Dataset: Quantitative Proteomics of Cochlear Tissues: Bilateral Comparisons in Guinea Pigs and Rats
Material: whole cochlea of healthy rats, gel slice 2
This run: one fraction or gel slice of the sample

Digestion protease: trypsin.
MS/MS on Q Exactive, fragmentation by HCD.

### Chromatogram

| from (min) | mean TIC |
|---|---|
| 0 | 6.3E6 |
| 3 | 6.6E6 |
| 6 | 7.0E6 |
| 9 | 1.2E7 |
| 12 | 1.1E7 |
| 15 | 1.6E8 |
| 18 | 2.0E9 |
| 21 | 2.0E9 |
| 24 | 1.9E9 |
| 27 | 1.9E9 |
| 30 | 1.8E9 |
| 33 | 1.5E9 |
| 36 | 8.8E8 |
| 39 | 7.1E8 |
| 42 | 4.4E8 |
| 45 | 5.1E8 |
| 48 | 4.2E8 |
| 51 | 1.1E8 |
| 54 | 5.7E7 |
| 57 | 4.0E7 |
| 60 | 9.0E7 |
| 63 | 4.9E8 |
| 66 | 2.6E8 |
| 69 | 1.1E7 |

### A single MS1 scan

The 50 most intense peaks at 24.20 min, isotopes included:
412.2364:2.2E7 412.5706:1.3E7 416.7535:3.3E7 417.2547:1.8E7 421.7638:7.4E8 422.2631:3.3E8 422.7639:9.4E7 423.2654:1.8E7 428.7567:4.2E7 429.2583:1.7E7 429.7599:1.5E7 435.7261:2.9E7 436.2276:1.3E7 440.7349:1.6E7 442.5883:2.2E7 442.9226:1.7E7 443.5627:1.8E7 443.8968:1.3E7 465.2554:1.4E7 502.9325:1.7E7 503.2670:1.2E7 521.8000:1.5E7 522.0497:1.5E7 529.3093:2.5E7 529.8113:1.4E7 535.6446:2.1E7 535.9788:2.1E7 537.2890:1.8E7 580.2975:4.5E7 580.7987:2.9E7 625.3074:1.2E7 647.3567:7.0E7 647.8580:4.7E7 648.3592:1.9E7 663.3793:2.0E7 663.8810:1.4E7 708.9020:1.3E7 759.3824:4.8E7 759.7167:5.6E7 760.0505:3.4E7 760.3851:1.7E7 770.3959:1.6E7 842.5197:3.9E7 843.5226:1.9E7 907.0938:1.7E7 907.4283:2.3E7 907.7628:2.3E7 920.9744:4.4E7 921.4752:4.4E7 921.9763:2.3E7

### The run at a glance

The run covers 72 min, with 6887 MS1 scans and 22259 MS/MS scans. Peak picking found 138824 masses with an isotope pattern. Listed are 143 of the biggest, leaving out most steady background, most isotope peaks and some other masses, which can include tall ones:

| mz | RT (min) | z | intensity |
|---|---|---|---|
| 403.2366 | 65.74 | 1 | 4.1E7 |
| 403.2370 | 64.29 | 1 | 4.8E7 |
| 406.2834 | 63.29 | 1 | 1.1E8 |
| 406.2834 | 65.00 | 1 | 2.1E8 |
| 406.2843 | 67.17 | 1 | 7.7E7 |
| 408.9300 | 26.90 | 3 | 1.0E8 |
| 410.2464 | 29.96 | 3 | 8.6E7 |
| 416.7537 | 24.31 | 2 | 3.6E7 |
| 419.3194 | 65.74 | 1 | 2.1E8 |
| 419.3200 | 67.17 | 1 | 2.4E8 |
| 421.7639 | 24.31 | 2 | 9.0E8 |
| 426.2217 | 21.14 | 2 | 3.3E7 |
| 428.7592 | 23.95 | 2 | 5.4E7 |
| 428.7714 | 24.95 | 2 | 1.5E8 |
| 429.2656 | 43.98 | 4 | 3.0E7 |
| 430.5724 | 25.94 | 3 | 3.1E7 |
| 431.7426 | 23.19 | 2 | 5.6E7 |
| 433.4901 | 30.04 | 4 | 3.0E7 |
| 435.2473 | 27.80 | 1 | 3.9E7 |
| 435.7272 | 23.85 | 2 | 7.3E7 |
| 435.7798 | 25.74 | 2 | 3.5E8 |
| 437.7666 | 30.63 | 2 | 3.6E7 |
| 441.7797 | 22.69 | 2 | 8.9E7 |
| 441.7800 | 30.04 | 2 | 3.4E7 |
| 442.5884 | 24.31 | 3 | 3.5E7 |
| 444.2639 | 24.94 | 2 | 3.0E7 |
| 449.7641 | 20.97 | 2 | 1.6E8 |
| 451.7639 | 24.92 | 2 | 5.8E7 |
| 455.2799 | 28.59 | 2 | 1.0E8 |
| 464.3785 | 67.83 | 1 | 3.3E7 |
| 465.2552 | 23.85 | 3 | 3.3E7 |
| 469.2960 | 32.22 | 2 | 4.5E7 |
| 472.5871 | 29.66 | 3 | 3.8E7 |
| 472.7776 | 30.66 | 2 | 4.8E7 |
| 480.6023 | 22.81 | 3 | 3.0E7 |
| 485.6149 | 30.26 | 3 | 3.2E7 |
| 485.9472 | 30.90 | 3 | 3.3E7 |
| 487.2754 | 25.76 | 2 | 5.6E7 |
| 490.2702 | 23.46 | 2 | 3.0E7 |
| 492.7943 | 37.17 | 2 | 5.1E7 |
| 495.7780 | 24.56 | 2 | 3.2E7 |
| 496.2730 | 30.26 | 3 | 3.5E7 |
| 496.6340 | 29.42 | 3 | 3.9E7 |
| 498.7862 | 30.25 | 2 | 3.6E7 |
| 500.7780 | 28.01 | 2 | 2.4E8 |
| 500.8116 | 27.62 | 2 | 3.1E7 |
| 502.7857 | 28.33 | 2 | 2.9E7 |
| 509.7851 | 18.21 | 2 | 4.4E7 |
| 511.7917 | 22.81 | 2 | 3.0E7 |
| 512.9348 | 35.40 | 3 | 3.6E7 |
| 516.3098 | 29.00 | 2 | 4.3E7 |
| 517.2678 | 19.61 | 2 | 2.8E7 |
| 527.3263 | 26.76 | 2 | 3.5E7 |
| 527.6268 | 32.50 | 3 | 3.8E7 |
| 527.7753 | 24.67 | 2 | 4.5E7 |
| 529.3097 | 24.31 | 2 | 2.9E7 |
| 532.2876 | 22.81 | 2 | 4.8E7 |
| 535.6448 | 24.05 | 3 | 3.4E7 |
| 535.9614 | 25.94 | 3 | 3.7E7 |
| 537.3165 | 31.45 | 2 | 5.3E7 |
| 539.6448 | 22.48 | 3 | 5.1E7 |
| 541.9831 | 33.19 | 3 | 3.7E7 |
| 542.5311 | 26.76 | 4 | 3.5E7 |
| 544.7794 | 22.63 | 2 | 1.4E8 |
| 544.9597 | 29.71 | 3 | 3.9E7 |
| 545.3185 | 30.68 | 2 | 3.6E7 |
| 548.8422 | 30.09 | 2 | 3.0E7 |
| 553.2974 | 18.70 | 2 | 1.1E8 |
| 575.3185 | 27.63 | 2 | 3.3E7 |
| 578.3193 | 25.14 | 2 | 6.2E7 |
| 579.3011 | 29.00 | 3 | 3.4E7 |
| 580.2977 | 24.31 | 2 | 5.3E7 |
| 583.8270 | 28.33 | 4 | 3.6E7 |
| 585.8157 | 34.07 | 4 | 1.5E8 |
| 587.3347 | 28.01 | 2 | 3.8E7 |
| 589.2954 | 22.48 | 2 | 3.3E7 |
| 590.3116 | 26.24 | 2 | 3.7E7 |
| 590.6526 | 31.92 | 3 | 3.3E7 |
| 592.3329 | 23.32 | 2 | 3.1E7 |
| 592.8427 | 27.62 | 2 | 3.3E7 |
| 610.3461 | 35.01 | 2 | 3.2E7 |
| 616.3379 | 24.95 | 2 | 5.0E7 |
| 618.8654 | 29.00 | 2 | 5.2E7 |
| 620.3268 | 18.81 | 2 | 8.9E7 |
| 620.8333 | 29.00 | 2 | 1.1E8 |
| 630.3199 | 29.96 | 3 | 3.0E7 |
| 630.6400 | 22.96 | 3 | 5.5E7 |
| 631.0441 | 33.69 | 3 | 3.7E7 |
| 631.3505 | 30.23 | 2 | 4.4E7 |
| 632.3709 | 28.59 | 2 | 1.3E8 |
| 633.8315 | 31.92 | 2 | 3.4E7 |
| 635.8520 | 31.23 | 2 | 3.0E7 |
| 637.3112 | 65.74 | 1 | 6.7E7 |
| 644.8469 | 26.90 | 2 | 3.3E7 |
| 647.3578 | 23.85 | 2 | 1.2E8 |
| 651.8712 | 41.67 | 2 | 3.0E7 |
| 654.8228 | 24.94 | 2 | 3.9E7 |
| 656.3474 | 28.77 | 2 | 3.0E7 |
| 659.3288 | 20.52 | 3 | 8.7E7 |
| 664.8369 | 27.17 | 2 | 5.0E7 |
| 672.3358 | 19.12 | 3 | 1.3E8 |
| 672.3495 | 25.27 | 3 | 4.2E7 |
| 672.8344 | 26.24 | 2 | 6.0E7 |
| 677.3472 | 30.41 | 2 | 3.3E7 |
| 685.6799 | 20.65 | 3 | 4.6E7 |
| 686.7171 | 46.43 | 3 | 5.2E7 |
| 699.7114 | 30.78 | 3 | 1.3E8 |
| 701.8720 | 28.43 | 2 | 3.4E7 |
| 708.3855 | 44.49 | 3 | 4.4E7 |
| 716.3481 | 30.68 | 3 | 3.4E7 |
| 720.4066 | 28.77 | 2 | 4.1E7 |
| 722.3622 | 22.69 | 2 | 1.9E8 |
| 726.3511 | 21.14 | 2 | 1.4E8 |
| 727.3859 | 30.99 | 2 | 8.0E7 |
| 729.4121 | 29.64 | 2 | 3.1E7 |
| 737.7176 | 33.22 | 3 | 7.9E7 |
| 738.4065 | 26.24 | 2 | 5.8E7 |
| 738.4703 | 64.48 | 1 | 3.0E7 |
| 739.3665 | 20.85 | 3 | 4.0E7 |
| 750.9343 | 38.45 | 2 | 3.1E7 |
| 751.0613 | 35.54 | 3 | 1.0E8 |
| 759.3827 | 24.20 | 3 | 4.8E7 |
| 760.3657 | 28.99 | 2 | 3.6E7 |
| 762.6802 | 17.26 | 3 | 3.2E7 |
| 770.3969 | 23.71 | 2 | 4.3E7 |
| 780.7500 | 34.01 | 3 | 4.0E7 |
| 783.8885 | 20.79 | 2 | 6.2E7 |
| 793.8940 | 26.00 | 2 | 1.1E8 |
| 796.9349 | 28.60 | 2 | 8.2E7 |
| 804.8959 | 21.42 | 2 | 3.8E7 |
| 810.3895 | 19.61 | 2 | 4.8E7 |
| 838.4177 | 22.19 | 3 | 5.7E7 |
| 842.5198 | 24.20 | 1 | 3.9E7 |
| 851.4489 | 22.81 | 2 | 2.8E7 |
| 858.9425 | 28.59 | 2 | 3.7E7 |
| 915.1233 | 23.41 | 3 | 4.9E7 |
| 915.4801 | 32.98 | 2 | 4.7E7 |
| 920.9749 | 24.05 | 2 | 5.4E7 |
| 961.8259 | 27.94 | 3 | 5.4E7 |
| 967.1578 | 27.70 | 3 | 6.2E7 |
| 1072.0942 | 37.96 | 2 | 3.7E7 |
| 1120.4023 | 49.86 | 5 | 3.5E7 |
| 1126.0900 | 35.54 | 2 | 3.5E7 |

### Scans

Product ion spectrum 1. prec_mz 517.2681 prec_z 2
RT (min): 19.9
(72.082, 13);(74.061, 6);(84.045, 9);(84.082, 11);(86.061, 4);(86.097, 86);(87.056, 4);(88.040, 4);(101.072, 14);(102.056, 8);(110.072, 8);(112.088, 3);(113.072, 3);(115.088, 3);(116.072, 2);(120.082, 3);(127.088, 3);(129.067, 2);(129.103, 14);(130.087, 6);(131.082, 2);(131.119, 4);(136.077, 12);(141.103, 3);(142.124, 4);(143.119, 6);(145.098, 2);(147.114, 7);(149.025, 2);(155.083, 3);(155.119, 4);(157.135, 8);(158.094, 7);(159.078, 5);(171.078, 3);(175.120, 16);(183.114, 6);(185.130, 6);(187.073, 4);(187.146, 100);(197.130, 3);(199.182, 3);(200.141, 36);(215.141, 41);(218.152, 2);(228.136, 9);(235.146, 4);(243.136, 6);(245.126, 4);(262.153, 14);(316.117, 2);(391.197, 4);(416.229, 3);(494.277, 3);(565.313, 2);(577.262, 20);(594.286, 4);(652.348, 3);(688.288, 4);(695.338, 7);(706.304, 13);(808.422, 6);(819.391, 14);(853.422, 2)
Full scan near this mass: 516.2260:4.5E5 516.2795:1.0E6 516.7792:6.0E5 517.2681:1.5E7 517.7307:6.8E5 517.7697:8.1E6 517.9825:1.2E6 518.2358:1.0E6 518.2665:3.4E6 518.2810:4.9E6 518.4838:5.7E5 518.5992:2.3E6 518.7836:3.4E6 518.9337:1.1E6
Putative IDs:
1) TLLEGEESR, probability 0.99
Peaks accounted for: 74.061 is a1, 84.045 is immonium E-18, 86.097 is immonium L/I, 102.056 is immonium E, 112.088 is immonium R-17, 158.094 is y1-17, 159.078 is int EG-28, 175.120 is y1, 187.073 is int EG, 187.146 is a2, 197.130 is b2-18, 215.141 is b2, 243.136 is int LE, 245.126 is y2-17, 262.153 is y2, 316.117 is int EGE, 391.197 is y3, 577.262 is y5, 688.288 is y6-18, 706.304 is y6, 819.391 is y7

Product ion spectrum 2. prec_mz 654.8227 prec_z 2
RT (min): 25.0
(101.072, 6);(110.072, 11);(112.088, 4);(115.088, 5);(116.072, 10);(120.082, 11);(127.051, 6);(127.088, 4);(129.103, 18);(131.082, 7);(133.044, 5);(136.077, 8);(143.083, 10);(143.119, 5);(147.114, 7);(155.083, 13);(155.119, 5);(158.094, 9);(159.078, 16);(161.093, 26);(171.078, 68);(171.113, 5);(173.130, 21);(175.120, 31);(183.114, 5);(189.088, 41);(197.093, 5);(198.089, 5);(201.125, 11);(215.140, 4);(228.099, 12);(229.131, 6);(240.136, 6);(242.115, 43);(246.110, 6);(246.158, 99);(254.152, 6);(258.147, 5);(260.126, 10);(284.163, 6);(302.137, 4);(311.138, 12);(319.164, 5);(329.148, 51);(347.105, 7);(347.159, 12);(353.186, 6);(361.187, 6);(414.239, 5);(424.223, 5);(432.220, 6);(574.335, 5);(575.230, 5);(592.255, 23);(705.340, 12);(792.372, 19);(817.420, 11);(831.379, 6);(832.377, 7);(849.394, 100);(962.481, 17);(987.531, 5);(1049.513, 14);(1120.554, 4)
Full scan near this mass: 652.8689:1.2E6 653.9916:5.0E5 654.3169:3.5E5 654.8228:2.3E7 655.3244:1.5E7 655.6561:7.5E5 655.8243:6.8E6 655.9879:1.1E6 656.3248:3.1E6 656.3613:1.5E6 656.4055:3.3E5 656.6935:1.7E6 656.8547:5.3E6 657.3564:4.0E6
Putative IDs:
1) TSASIGSLC[+57.0215]ADAR, probability 0.99
Peaks accounted for: 112.088 is immonium R-17, 131.082 is int SA-28, 133.044 is immonium C(cam), 143.119 is int IG-28, 158.094 is y1-17, 159.078 is int SA, 161.093 is a2, 171.078 is b2-18, 171.113 is int IG, 173.130 is int SI-28, 175.120 is y1, 183.114 is int SI-18, 189.088 is b2, 201.125 is int SI, 228.099 is int SAS-18, 229.131 is y2-17, 240.136 is int SIG-18, 242.115 is b3-18, 246.110 is int SAS, 246.158 is y2, 258.147 is int SIG, 260.126 is b3, 319.164 is a4, 329.148 is b4-18, 347.105 is int C[+57.0215]AD, 347.159 is b4, 361.187 is y3, 432.220 is y4, 575.230 is y5-17, 592.255 is y5, 705.340 is y6, 792.372 is y7, 831.379 is y8-18, 849.394 is y8, 962.481 is y9, 1049.513 is y10, 1120.554 is y11

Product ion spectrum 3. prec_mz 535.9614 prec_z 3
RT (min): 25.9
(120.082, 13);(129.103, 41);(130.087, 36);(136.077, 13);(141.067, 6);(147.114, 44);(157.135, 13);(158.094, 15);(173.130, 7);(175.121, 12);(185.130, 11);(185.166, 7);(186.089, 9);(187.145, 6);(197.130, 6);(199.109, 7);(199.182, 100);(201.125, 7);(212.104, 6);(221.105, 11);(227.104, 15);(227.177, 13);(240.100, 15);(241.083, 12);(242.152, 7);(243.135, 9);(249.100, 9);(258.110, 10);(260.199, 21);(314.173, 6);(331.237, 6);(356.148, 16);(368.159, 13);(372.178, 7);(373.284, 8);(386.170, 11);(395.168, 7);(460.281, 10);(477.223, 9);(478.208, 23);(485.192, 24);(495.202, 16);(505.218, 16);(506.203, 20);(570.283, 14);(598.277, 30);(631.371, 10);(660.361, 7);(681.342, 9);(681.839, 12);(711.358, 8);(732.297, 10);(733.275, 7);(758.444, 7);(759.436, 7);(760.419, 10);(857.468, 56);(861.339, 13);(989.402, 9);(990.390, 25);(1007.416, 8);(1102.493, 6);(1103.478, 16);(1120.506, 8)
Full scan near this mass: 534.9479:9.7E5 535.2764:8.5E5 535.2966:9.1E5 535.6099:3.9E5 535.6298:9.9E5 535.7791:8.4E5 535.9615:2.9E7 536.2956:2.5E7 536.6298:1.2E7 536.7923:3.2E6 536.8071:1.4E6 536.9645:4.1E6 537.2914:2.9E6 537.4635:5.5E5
Putative IDs:
1) LIQEQHPEEELIK, probability 0.99
Peaks accounted for: 129.103 is y1-18, 130.087 is y1-17, 147.114 is y1, 187.145 is y3^2, 199.182 is a2, 227.177 is b2, 260.199 is y2, 356.148 is int PEE, 368.159 is int QEQ-18, 372.178 is int EEL, 373.284 is y3, 386.170 is int QEQ, 395.168 is int EQH, 485.192 is int PEEE, 598.277 is int PEEEL, 631.371 is y5, 681.342 is y11-18^2, 681.839 is y11-17^2, 711.358 is int PEEELI, 760.419 is y6, 857.468 is y7

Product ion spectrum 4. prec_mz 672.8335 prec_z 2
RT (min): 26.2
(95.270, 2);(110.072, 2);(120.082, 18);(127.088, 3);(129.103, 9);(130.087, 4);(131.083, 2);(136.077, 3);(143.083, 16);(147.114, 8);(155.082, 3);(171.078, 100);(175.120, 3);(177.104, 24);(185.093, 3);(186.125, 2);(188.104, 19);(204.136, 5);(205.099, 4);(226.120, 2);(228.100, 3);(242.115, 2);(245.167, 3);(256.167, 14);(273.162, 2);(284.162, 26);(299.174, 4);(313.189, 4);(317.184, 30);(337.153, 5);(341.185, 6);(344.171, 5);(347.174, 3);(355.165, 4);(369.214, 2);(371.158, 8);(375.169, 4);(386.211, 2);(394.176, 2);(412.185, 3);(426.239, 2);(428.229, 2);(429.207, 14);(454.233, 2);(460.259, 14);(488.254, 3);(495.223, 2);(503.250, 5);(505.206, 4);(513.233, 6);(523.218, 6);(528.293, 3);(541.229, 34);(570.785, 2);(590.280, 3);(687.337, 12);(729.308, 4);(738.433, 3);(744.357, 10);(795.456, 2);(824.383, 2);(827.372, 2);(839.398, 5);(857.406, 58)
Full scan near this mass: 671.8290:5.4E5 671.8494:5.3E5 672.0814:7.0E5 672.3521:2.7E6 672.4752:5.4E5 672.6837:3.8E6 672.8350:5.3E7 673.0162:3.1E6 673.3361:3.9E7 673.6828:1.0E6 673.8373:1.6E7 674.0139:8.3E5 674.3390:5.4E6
Putative IDs:
1) GFP[+15.9949]GLP[+15.9949]GPSGEP[+15.9949]GK, probability 0.75
Peaks accounted for: 120.082 is immonium F, 129.103 is y1-18, 130.087 is y1-17, 147.114 is y1, 177.104 is a2, 186.125 is y2-18, 204.136 is y2, 205.099 is b2, 242.115 is int GPS, 284.162 is int P[+15.9949]GL, 299.174 is y3-18, 317.184 is y3, 341.185 is int GLP[+15.9949]G, 344.171 is y7^2, 347.174 is a4, 355.165 is int P[+15.9949]GPS, 371.158 is int PSGE, 375.169 is b4, 412.185 is int P[+15.9949]GPSG, 429.207 is y9^2, 454.233 is int P[+15.9949]GLP[+15.9949]G, 460.259 is a5, 488.254 is b5, 503.250 is y5, 541.229 is int P[+15.9949]GPSGE, 570.785 is y12^2, 590.280 is y6, 687.337 is y7, 744.357 is y8, 839.398 is y9-18, 857.406 is y9

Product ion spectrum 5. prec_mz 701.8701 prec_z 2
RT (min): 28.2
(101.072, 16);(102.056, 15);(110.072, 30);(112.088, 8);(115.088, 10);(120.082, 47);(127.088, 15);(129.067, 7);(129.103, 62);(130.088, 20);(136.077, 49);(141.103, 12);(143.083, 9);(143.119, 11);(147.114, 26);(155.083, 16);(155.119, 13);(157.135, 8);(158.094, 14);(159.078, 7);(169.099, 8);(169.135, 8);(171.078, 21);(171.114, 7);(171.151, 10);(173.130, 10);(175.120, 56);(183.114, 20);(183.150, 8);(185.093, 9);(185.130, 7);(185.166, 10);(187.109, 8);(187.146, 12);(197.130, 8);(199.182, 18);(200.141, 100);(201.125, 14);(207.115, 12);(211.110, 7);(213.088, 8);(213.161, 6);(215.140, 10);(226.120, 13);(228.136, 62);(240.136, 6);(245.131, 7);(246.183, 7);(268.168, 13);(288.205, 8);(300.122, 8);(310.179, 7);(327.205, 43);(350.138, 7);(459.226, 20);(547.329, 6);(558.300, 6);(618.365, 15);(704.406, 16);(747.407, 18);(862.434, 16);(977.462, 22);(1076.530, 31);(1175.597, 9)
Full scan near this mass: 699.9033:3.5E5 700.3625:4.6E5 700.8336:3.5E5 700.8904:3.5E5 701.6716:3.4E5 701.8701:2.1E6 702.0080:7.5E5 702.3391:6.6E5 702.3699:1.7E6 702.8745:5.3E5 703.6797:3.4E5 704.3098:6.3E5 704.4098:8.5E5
Putative IDs:
1) NLVVDDEAATSLR, probability 0.99
Peaks accounted for: 102.056 is immonium E, 112.088 is immonium R-17, 158.094 is y1-17, 175.120 is y1, 200.141 is a2, 211.110 is b2-17, 228.136 is b2, 288.205 is y2, 310.179 is b3-17, 327.205 is b3, 547.329 is y5, 618.365 is y6, 747.407 is y7, 862.434 is y8, 977.462 is y9, 1076.530 is y10, 1175.597 is y11

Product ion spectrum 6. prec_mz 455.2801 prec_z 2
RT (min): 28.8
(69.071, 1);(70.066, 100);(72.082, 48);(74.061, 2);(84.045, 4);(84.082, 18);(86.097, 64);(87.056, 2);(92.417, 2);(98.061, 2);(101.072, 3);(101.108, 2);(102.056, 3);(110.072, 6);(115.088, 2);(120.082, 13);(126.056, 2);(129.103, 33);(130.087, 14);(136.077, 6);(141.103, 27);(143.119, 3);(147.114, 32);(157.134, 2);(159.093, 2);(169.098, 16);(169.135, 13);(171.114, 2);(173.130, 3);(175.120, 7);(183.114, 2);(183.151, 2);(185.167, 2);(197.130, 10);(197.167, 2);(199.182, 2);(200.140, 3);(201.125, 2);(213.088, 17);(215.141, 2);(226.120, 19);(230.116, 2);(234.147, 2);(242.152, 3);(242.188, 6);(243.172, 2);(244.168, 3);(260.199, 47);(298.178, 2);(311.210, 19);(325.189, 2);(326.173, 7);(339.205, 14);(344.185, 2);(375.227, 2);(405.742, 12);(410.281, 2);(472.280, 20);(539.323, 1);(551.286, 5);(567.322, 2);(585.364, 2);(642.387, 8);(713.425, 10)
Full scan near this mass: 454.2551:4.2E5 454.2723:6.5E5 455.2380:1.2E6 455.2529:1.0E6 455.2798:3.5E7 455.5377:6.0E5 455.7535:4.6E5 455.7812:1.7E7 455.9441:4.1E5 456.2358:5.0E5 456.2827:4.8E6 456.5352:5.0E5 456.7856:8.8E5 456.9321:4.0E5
Putative IDs:
1) VPAGLPDLK, probability 0.99
Peaks accounted for: 70.066 is immonium P, 72.082 is immonium V, 84.082 is immonium K-17, 86.097 is immonium L/I, 101.108 is immonium K, 129.103 is y1-18, 130.087 is y1-17, 141.103 is int PA-28, 143.119 is int GL-28, 147.114 is y1, 169.098 is int PA, 169.135 is a2, 171.114 is int GL, 197.130 is b2, 213.088 is int PD, 226.120 is int PAG, 242.152 is int AGL, 242.188 is y2-18, 243.172 is y2-17, 260.199 is y2, 325.189 is b4, 326.173 is int LPD, 339.205 is int PAGL, 375.227 is y3, 405.742 is y8^2, 472.280 is y4, 551.286 is int PAGLPD, 585.364 is y5, 642.387 is y6, 713.425 is y7

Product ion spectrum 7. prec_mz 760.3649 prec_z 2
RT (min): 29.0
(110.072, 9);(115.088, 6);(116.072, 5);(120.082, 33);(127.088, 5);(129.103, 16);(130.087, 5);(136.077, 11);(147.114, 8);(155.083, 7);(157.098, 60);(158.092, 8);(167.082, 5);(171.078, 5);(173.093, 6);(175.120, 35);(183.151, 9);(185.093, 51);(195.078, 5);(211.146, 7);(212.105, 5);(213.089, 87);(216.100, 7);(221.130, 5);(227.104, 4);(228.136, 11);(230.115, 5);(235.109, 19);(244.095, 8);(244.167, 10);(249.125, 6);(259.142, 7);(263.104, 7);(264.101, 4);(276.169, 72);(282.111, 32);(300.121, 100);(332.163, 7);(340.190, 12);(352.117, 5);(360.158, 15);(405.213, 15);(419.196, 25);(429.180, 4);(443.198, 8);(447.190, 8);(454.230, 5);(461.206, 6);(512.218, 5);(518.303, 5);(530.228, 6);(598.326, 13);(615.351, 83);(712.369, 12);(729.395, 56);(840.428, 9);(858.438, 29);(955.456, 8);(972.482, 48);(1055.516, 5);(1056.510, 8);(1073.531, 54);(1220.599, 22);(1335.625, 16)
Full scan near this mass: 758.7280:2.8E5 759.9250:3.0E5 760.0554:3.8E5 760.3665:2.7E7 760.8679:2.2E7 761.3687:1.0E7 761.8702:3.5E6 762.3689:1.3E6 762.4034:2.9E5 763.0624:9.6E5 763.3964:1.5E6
Putative IDs:
1) SPDFTNENPLETR, probability 0.99
Peaks accounted for: 120.082 is immonium F, 157.098 is a2, 158.092 is y1-17, 167.082 is b2-18, 175.120 is y1, 183.151 is int PL-28, 185.093 is b2, 211.146 is int PL, 212.105 is int NP, 213.089 is int PD, 216.100 is int TN, 221.130 is int FT-28, 235.109 is int DF-28, 244.095 is int NE, 249.125 is int FT, 259.142 is y2-17, 263.104 is int DF, 276.169 is y2, 282.111 is b3-18, 300.121 is b3, 340.190 is int PLE, 360.158 is int PDF, 405.213 is y3, 419.196 is a4, 429.180 is b4-18, 447.190 is b4, 454.230 is int ENPL, 461.206 is int PDFT, 518.303 is y4, 530.228 is b5-18, 598.326 is y5-17, 615.351 is y5, 712.369 is y6-17, 729.395 is y6, 840.428 is y7-18, 858.438 is y7, 955.456 is y8-17, 972.482 is y8, 1055.516 is y9-18, 1056.510 is y9-17, 1073.531 is y9, 1220.599 is y10, 1335.625 is y11

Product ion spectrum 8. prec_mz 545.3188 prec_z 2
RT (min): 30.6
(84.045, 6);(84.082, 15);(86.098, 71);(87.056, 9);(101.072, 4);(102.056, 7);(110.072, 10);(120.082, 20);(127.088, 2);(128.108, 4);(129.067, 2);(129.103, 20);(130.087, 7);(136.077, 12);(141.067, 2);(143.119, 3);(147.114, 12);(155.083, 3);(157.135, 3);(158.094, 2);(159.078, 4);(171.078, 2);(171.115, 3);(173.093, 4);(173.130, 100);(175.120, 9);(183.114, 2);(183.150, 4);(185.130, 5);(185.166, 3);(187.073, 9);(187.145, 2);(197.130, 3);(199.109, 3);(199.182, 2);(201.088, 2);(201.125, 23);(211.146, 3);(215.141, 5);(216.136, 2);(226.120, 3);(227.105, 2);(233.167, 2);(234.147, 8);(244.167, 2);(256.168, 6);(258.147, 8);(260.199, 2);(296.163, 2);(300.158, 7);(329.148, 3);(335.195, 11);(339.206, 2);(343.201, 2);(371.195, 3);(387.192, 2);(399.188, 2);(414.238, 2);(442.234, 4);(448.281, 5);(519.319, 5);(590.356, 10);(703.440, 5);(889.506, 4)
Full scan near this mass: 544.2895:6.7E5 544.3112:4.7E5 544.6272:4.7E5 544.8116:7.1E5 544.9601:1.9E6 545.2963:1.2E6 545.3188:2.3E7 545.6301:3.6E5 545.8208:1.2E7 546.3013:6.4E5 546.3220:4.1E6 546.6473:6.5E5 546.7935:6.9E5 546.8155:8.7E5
Putative IDs:
1) SLGEIAALTSK, probability 0.99
Peaks accounted for: 84.045 is immonium E-18, 84.082 is immonium K-17, 86.098 is immonium L/I, 102.056 is immonium E, 129.103 is y1-18, 130.087 is y1-17, 143.119 is int LG-28, 147.114 is y1, 157.135 is int IA-28, 159.078 is int GE-28, 171.115 is int LG, 173.130 is a2, 183.114 is b2-18, 185.130 is int IA, 187.073 is int GE, 187.145 is int LT-28, 197.130 is int LT-18, 201.125 is b2, 215.141 is int LT, 216.136 is y2-18, 234.147 is y2, 256.168 is int IAA, 258.147 is b3, 300.158 is int LGE, 335.195 is y3, 371.195 is int GEIA, 387.192 is b4, 448.281 is y4, 519.319 is y5, 590.356 is y6, 703.440 is y7, 889.506 is y9

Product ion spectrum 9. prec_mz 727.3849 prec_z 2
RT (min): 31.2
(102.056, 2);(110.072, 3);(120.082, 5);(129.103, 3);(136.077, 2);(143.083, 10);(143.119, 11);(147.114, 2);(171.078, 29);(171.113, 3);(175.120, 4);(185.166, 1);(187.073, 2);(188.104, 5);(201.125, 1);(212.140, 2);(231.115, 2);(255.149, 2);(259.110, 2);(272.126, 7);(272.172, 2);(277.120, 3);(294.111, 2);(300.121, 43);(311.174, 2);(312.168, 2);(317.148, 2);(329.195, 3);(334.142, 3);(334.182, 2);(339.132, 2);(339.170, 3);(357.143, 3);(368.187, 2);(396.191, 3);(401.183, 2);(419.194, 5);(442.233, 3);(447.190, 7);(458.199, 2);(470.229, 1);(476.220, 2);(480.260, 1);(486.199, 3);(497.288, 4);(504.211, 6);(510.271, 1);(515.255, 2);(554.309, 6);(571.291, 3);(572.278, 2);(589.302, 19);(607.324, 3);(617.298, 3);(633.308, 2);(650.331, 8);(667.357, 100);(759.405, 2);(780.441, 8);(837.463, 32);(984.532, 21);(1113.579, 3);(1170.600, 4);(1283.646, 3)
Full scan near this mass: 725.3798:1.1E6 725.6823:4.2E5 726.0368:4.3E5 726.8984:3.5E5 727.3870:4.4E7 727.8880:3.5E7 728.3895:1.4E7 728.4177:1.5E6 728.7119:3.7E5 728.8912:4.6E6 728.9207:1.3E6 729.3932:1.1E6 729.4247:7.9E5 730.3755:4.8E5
Putative IDs:
1) GLP[+15.9949]GEFGLP[+15.9949]GPAGPR, probability 0.90
Peaks accounted for: 102.056 is immonium E, 120.082 is immonium F, 143.083 is int P[+15.9949]G-28, 143.119 is a2, 171.078 is int P[+15.9949]G, 171.113 is b2, 175.120 is y1, 187.073 is int GE, 255.149 is y2-17, 259.110 is int EF-18, 272.172 is y2, 277.120 is int EF, 300.121 is int P[+15.9949]GE, 312.168 is y3-17, 329.195 is y3, 334.142 is int GEF, 334.182 is y7^2, 339.170 is int P[+15.9949]GPA, 396.191 is int P[+15.9949]GPAG, 442.233 is a5, 447.190 is int P[+15.9949]GEF, 470.229 is b5, 480.260 is y5-17, 497.288 is y5, 504.211 is int P[+15.9949]GEFG, 554.309 is y6, 589.302 is a6, 617.298 is b6, 650.331 is y7-17, 667.357 is y7, 780.441 is y8, 837.463 is y9, 984.532 is y10, 1113.579 is y11, 1170.600 is y12, 1283.646 is y13

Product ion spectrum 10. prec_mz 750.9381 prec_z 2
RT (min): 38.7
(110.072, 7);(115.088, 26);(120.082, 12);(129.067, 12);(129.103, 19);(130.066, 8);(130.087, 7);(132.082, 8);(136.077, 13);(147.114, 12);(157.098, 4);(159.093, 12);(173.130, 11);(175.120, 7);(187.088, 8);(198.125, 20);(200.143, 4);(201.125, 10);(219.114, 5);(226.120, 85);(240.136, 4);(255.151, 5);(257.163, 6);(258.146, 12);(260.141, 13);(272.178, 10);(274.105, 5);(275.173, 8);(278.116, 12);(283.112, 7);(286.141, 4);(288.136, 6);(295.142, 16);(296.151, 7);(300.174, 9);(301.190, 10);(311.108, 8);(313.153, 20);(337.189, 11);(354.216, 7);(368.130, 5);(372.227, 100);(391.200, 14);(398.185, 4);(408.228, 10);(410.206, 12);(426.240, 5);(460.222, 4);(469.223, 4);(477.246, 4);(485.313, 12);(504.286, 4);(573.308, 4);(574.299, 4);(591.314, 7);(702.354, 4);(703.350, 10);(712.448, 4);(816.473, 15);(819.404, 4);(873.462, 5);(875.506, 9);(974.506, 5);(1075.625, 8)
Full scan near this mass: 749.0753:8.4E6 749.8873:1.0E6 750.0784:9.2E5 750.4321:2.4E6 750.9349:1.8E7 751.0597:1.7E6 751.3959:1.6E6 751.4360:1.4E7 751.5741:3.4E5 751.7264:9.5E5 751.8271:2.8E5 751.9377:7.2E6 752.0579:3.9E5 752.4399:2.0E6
Putative IDs:
1) LSPQSIYNLLPQK, probability 0.99
Peaks accounted for: 129.103 is y1-18, 130.087 is y1-17, 136.077 is immonium Y, 147.114 is y1, 173.130 is a2, 201.125 is b2, 257.163 is y2-18, 258.146 is y2-17, 275.173 is y2, 295.142 is int SPQ-18, 313.153 is int SPQ, 354.216 is y3-18, 372.227 is y3, 391.200 is int IYN, 408.228 is b4-18, 426.240 is b4, 485.313 is y4, 504.286 is int IYNL, 703.350 is int PQSIYN, 712.448 is y6, 875.506 is y7, 1075.625 is y9

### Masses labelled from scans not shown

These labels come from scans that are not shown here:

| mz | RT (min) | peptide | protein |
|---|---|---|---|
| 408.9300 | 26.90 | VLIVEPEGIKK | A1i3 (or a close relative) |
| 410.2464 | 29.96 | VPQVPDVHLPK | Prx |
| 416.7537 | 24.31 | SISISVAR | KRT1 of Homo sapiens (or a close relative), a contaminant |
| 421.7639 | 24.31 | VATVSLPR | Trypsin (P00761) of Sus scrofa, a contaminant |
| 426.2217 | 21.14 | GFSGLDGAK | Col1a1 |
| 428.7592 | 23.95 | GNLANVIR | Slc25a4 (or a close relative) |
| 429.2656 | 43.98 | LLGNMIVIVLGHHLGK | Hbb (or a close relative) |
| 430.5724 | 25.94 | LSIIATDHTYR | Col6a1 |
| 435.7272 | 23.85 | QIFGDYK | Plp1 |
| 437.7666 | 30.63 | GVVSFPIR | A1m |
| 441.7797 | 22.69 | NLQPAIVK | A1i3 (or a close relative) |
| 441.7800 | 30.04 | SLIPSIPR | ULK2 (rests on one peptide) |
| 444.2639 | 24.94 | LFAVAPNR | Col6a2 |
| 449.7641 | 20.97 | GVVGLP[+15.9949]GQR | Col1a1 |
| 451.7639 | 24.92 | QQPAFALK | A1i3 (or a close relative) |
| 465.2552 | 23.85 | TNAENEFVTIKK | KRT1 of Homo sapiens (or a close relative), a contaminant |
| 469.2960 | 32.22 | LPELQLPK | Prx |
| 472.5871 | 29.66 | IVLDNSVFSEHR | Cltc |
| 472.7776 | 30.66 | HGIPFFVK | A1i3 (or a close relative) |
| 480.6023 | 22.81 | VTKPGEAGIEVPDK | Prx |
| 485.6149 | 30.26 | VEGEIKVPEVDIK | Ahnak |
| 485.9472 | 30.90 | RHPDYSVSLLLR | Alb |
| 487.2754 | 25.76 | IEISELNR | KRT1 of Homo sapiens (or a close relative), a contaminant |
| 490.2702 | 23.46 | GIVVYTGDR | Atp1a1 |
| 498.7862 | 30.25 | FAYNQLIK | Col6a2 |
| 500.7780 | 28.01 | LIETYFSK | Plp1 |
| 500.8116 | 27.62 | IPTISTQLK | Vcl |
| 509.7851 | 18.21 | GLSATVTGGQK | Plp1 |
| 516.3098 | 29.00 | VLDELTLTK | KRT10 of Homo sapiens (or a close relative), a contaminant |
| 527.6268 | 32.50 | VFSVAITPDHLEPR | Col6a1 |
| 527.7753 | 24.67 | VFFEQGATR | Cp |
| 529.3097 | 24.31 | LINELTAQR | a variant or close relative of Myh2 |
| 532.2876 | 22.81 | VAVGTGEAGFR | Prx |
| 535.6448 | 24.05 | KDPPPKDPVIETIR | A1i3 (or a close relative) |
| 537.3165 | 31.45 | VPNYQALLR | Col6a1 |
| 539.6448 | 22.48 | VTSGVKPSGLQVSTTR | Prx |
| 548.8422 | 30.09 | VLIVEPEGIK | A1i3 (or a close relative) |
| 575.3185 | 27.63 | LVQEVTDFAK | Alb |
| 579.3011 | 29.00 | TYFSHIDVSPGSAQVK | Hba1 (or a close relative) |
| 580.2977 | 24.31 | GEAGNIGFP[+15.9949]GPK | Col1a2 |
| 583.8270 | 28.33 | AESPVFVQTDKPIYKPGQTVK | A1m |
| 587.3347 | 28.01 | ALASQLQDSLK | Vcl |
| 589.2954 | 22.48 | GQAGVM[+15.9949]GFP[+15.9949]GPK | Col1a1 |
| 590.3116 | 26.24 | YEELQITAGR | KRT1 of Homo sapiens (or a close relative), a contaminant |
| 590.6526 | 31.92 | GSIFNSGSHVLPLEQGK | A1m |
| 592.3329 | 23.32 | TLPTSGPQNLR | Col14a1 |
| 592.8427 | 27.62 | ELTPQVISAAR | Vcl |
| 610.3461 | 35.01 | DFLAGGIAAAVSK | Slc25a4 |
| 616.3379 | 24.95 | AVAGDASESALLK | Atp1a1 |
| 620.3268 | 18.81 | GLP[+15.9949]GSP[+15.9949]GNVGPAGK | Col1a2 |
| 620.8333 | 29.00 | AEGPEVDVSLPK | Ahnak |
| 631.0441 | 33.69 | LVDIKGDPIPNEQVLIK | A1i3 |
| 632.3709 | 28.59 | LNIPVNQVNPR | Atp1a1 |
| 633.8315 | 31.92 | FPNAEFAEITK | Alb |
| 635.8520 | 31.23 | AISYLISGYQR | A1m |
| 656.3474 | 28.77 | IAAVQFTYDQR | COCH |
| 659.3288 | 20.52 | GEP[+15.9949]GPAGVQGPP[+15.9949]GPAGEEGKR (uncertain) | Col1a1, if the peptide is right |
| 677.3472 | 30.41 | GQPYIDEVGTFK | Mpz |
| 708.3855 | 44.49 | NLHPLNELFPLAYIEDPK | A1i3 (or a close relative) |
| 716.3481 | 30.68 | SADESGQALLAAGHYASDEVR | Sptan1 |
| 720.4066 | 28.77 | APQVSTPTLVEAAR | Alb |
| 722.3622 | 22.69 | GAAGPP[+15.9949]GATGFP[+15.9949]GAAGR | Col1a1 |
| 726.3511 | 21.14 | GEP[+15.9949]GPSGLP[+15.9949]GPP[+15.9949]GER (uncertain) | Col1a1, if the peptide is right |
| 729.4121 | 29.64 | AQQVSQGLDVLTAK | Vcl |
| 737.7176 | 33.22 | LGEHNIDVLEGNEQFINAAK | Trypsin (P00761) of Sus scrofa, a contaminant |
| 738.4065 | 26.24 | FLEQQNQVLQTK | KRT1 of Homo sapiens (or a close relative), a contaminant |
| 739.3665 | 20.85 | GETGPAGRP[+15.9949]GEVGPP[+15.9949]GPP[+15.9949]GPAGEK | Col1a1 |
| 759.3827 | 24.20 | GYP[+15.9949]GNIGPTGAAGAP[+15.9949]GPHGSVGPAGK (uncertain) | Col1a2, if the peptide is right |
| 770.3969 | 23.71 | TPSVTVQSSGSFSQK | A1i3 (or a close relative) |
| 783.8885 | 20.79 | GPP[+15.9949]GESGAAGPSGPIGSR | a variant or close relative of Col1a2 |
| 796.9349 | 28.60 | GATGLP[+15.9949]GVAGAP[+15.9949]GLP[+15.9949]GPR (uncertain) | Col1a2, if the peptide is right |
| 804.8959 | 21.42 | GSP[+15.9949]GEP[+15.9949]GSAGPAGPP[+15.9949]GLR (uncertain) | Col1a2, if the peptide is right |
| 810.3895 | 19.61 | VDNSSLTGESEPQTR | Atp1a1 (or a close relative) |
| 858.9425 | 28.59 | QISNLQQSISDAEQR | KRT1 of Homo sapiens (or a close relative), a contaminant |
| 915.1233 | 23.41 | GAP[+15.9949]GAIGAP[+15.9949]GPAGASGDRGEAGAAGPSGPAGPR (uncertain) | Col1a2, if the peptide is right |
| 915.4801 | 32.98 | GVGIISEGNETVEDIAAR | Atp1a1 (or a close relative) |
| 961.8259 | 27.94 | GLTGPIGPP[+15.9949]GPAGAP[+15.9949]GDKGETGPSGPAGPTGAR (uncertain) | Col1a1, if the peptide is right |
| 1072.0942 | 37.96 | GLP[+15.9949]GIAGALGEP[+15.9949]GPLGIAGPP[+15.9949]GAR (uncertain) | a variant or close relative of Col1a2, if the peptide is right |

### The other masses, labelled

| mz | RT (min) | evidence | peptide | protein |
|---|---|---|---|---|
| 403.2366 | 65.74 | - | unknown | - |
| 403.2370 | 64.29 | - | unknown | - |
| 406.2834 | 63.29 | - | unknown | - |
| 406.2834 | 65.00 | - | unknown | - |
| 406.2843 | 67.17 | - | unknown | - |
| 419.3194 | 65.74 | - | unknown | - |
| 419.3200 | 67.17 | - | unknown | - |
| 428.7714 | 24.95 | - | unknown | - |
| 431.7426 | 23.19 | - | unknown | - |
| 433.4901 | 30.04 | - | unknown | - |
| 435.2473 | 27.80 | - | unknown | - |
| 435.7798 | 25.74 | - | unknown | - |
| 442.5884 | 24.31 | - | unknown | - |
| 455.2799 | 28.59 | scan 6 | VPAGLPDLK | Bgn |
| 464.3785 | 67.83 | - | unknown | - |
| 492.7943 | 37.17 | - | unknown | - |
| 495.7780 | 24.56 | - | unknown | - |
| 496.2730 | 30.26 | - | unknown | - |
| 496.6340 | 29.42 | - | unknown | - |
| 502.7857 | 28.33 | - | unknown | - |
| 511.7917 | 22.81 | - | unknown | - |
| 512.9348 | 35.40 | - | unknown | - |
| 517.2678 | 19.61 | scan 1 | TLLEGEESR | KRT1 of Homo sapiens (or a close relative), a contaminant |
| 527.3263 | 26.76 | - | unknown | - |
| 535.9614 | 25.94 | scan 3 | LIQEQHPEEELIK | Sptan1 |
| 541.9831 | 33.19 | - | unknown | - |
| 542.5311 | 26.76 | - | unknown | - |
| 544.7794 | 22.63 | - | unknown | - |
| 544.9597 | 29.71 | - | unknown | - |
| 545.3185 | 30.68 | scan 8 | SLGEIAALTSK | Vcl |
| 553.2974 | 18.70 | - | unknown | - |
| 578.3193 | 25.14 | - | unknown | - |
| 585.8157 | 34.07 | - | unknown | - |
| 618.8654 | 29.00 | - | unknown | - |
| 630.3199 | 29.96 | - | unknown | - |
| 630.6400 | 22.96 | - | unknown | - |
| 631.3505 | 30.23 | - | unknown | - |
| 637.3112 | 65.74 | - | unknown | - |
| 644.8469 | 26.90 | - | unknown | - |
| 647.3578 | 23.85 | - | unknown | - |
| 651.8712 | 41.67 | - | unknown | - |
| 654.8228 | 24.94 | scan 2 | TSASIGSLC[+57.0215]ADAR | Plp1 |
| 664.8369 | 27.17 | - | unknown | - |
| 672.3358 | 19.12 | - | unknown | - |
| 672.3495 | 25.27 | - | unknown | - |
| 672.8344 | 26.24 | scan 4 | GFP[+15.9949]GLP[+15.9949]GPSGEP[+15.9949]GK (uncertain) | Col1a1 (or a close relative), if the peptide is right |
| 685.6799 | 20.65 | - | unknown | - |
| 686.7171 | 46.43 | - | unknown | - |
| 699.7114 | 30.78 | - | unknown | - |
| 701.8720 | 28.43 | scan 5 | NLVVDDEAATSLR | Col14a1 |
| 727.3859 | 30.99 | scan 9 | GLP[+15.9949]GEFGLP[+15.9949]GPAGPR | Col1a2 |
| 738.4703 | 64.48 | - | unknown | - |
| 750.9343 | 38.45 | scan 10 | LSPQSIYNLLPQK | A1m |
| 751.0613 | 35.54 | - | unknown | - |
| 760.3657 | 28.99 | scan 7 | SPDFTNENPLETR | Atp1a1 |
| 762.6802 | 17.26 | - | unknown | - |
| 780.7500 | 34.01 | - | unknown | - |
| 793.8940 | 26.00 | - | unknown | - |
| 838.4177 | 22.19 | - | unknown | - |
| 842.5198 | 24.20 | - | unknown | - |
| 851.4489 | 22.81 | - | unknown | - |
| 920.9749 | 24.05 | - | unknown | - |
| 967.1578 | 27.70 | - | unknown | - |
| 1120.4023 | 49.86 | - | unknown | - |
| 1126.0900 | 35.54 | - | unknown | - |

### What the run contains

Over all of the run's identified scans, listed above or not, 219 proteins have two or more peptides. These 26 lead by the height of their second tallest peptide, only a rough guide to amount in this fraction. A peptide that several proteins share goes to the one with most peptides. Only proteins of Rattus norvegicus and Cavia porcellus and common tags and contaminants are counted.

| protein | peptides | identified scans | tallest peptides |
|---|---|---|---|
| Trypsin (P00761, Sus scrofa), a common contaminant | 5 | 65 | 9.0E8 2.8E8 7.9E7 |
| Collagen alpha-1(I) chain (Col1a1, P02454) | 30 | 222 | 1.9E8 1.6E8 1.4E8 |
| Alpha-1-inhibitor 3 (A1i3, P14046) | 52 | 396 | 1.0E8 8.9E7 5.8E7 |
| Periaxin (Prx, Q63425) | 48 | 218 | 1.3E8 8.6E7 5.1E7 |
| Collagen alpha-2(I) chain (Col1a2, P02466) | 36 | 184 | 8.9E7 8.2E7 8.0E7 |
| Myelin proteolipid protein (Plp1, P60203) | 6 | 50 | 2.4E8 7.3E7 4.4E7 |
| Keratin, type II cytoskeletal 1 (KRT1, P04264, Homo sapiens), a common contaminant | 27 | 155 | 5.8E7 5.6E7 3.7E7 |
| AHNAK nucleoprotein (Ahnak, A0ABK0LFP9) | 29 | 74 | 1.1E8 5.1E7 3.2E7 |
| Sodium/potassium-transporting ATPase subunit alpha-1 (Atp1a1, P06685) | 29 | 154 | 1.3E8 5.0E7 4.8E7 |
| Collagen alpha-1(VI) chain (Col6a1, D3ZUL3) | 21 | 112 | 5.3E7 3.8E7 3.1E7 |
| Alpha-1-macroglobulin (A1m, Q63041) | 41 | 185 | 3.6E7 3.6E7 3.3E7 |
| Vinculin (Vcl, P85972) | 39 | 173 | 3.8E7 3.6E7 3.3E7 |
| Spectrin alpha chain, non-erythrocytic 1 (Sptan1, P16086) | 102 | 402 | 3.7E7 3.4E7 3.1E7 |
| Albumin (Alb, P02770) | 15 | 73 | 4.1E7 3.4E7 3.3E7 |
| ADP/ATP translocase 1 (Slc25a4, Q05962) | 13 | 81 | 5.4E7 3.3E7 3.2E7 |
| Myelin protein P0 (Mpz, P06907) | 7 | 37 | 3.8E7 3.3E7 2.2E7 |
| Myosin-2 (Myh2, G3V6E1) | 71 | 266 | 4.6E7 3.1E7 3.1E7 |
| Collagen alpha-1(XIV) chain (Col14a1, A6HRH1) | 42 | 190 | 3.4E7 3.1E7 2.0E7 |
| Collagen alpha-2(VI) chain (Col6a2, A6JKC0) | 16 | 63 | 3.6E7 3.0E7 3.0E7 |
| Keratin, type I cytoskeletal 10 (KRT10, P13645, Homo sapiens), a common contaminant | 22 | 81 | 4.3E7 2.9E7 2.5E7 |
| Ceruloplasmin (Cp, P13635) | 38 | 175 | 4.5E7 2.8E7 2.2E7 |
| Sodium/potassium-transporting ATPase subunit alpha-3 (Atp1a3, P06687) | 9 | 23 | 4.6E7 2.8E7 1.2E7 |
| Clathrin heavy chain 1 (Cltc, P11442) | 56 | 272 | 3.8E7 2.6E7 2.6E7 |
| Hemoglobin subunit beta-1 (Hbb, P02091) | 9 | 114 | 3.0E7 2.5E7 2.2E7 |
| Biglycan (Bgn, P47853) | 13 | 80 | 1.0E8 2.4E7 1.7E7 |
| Cochlin (COCH, P84552, Cavia porcellus) | 10 | 40 | 3.0E7 2.2E7 1.2E7 |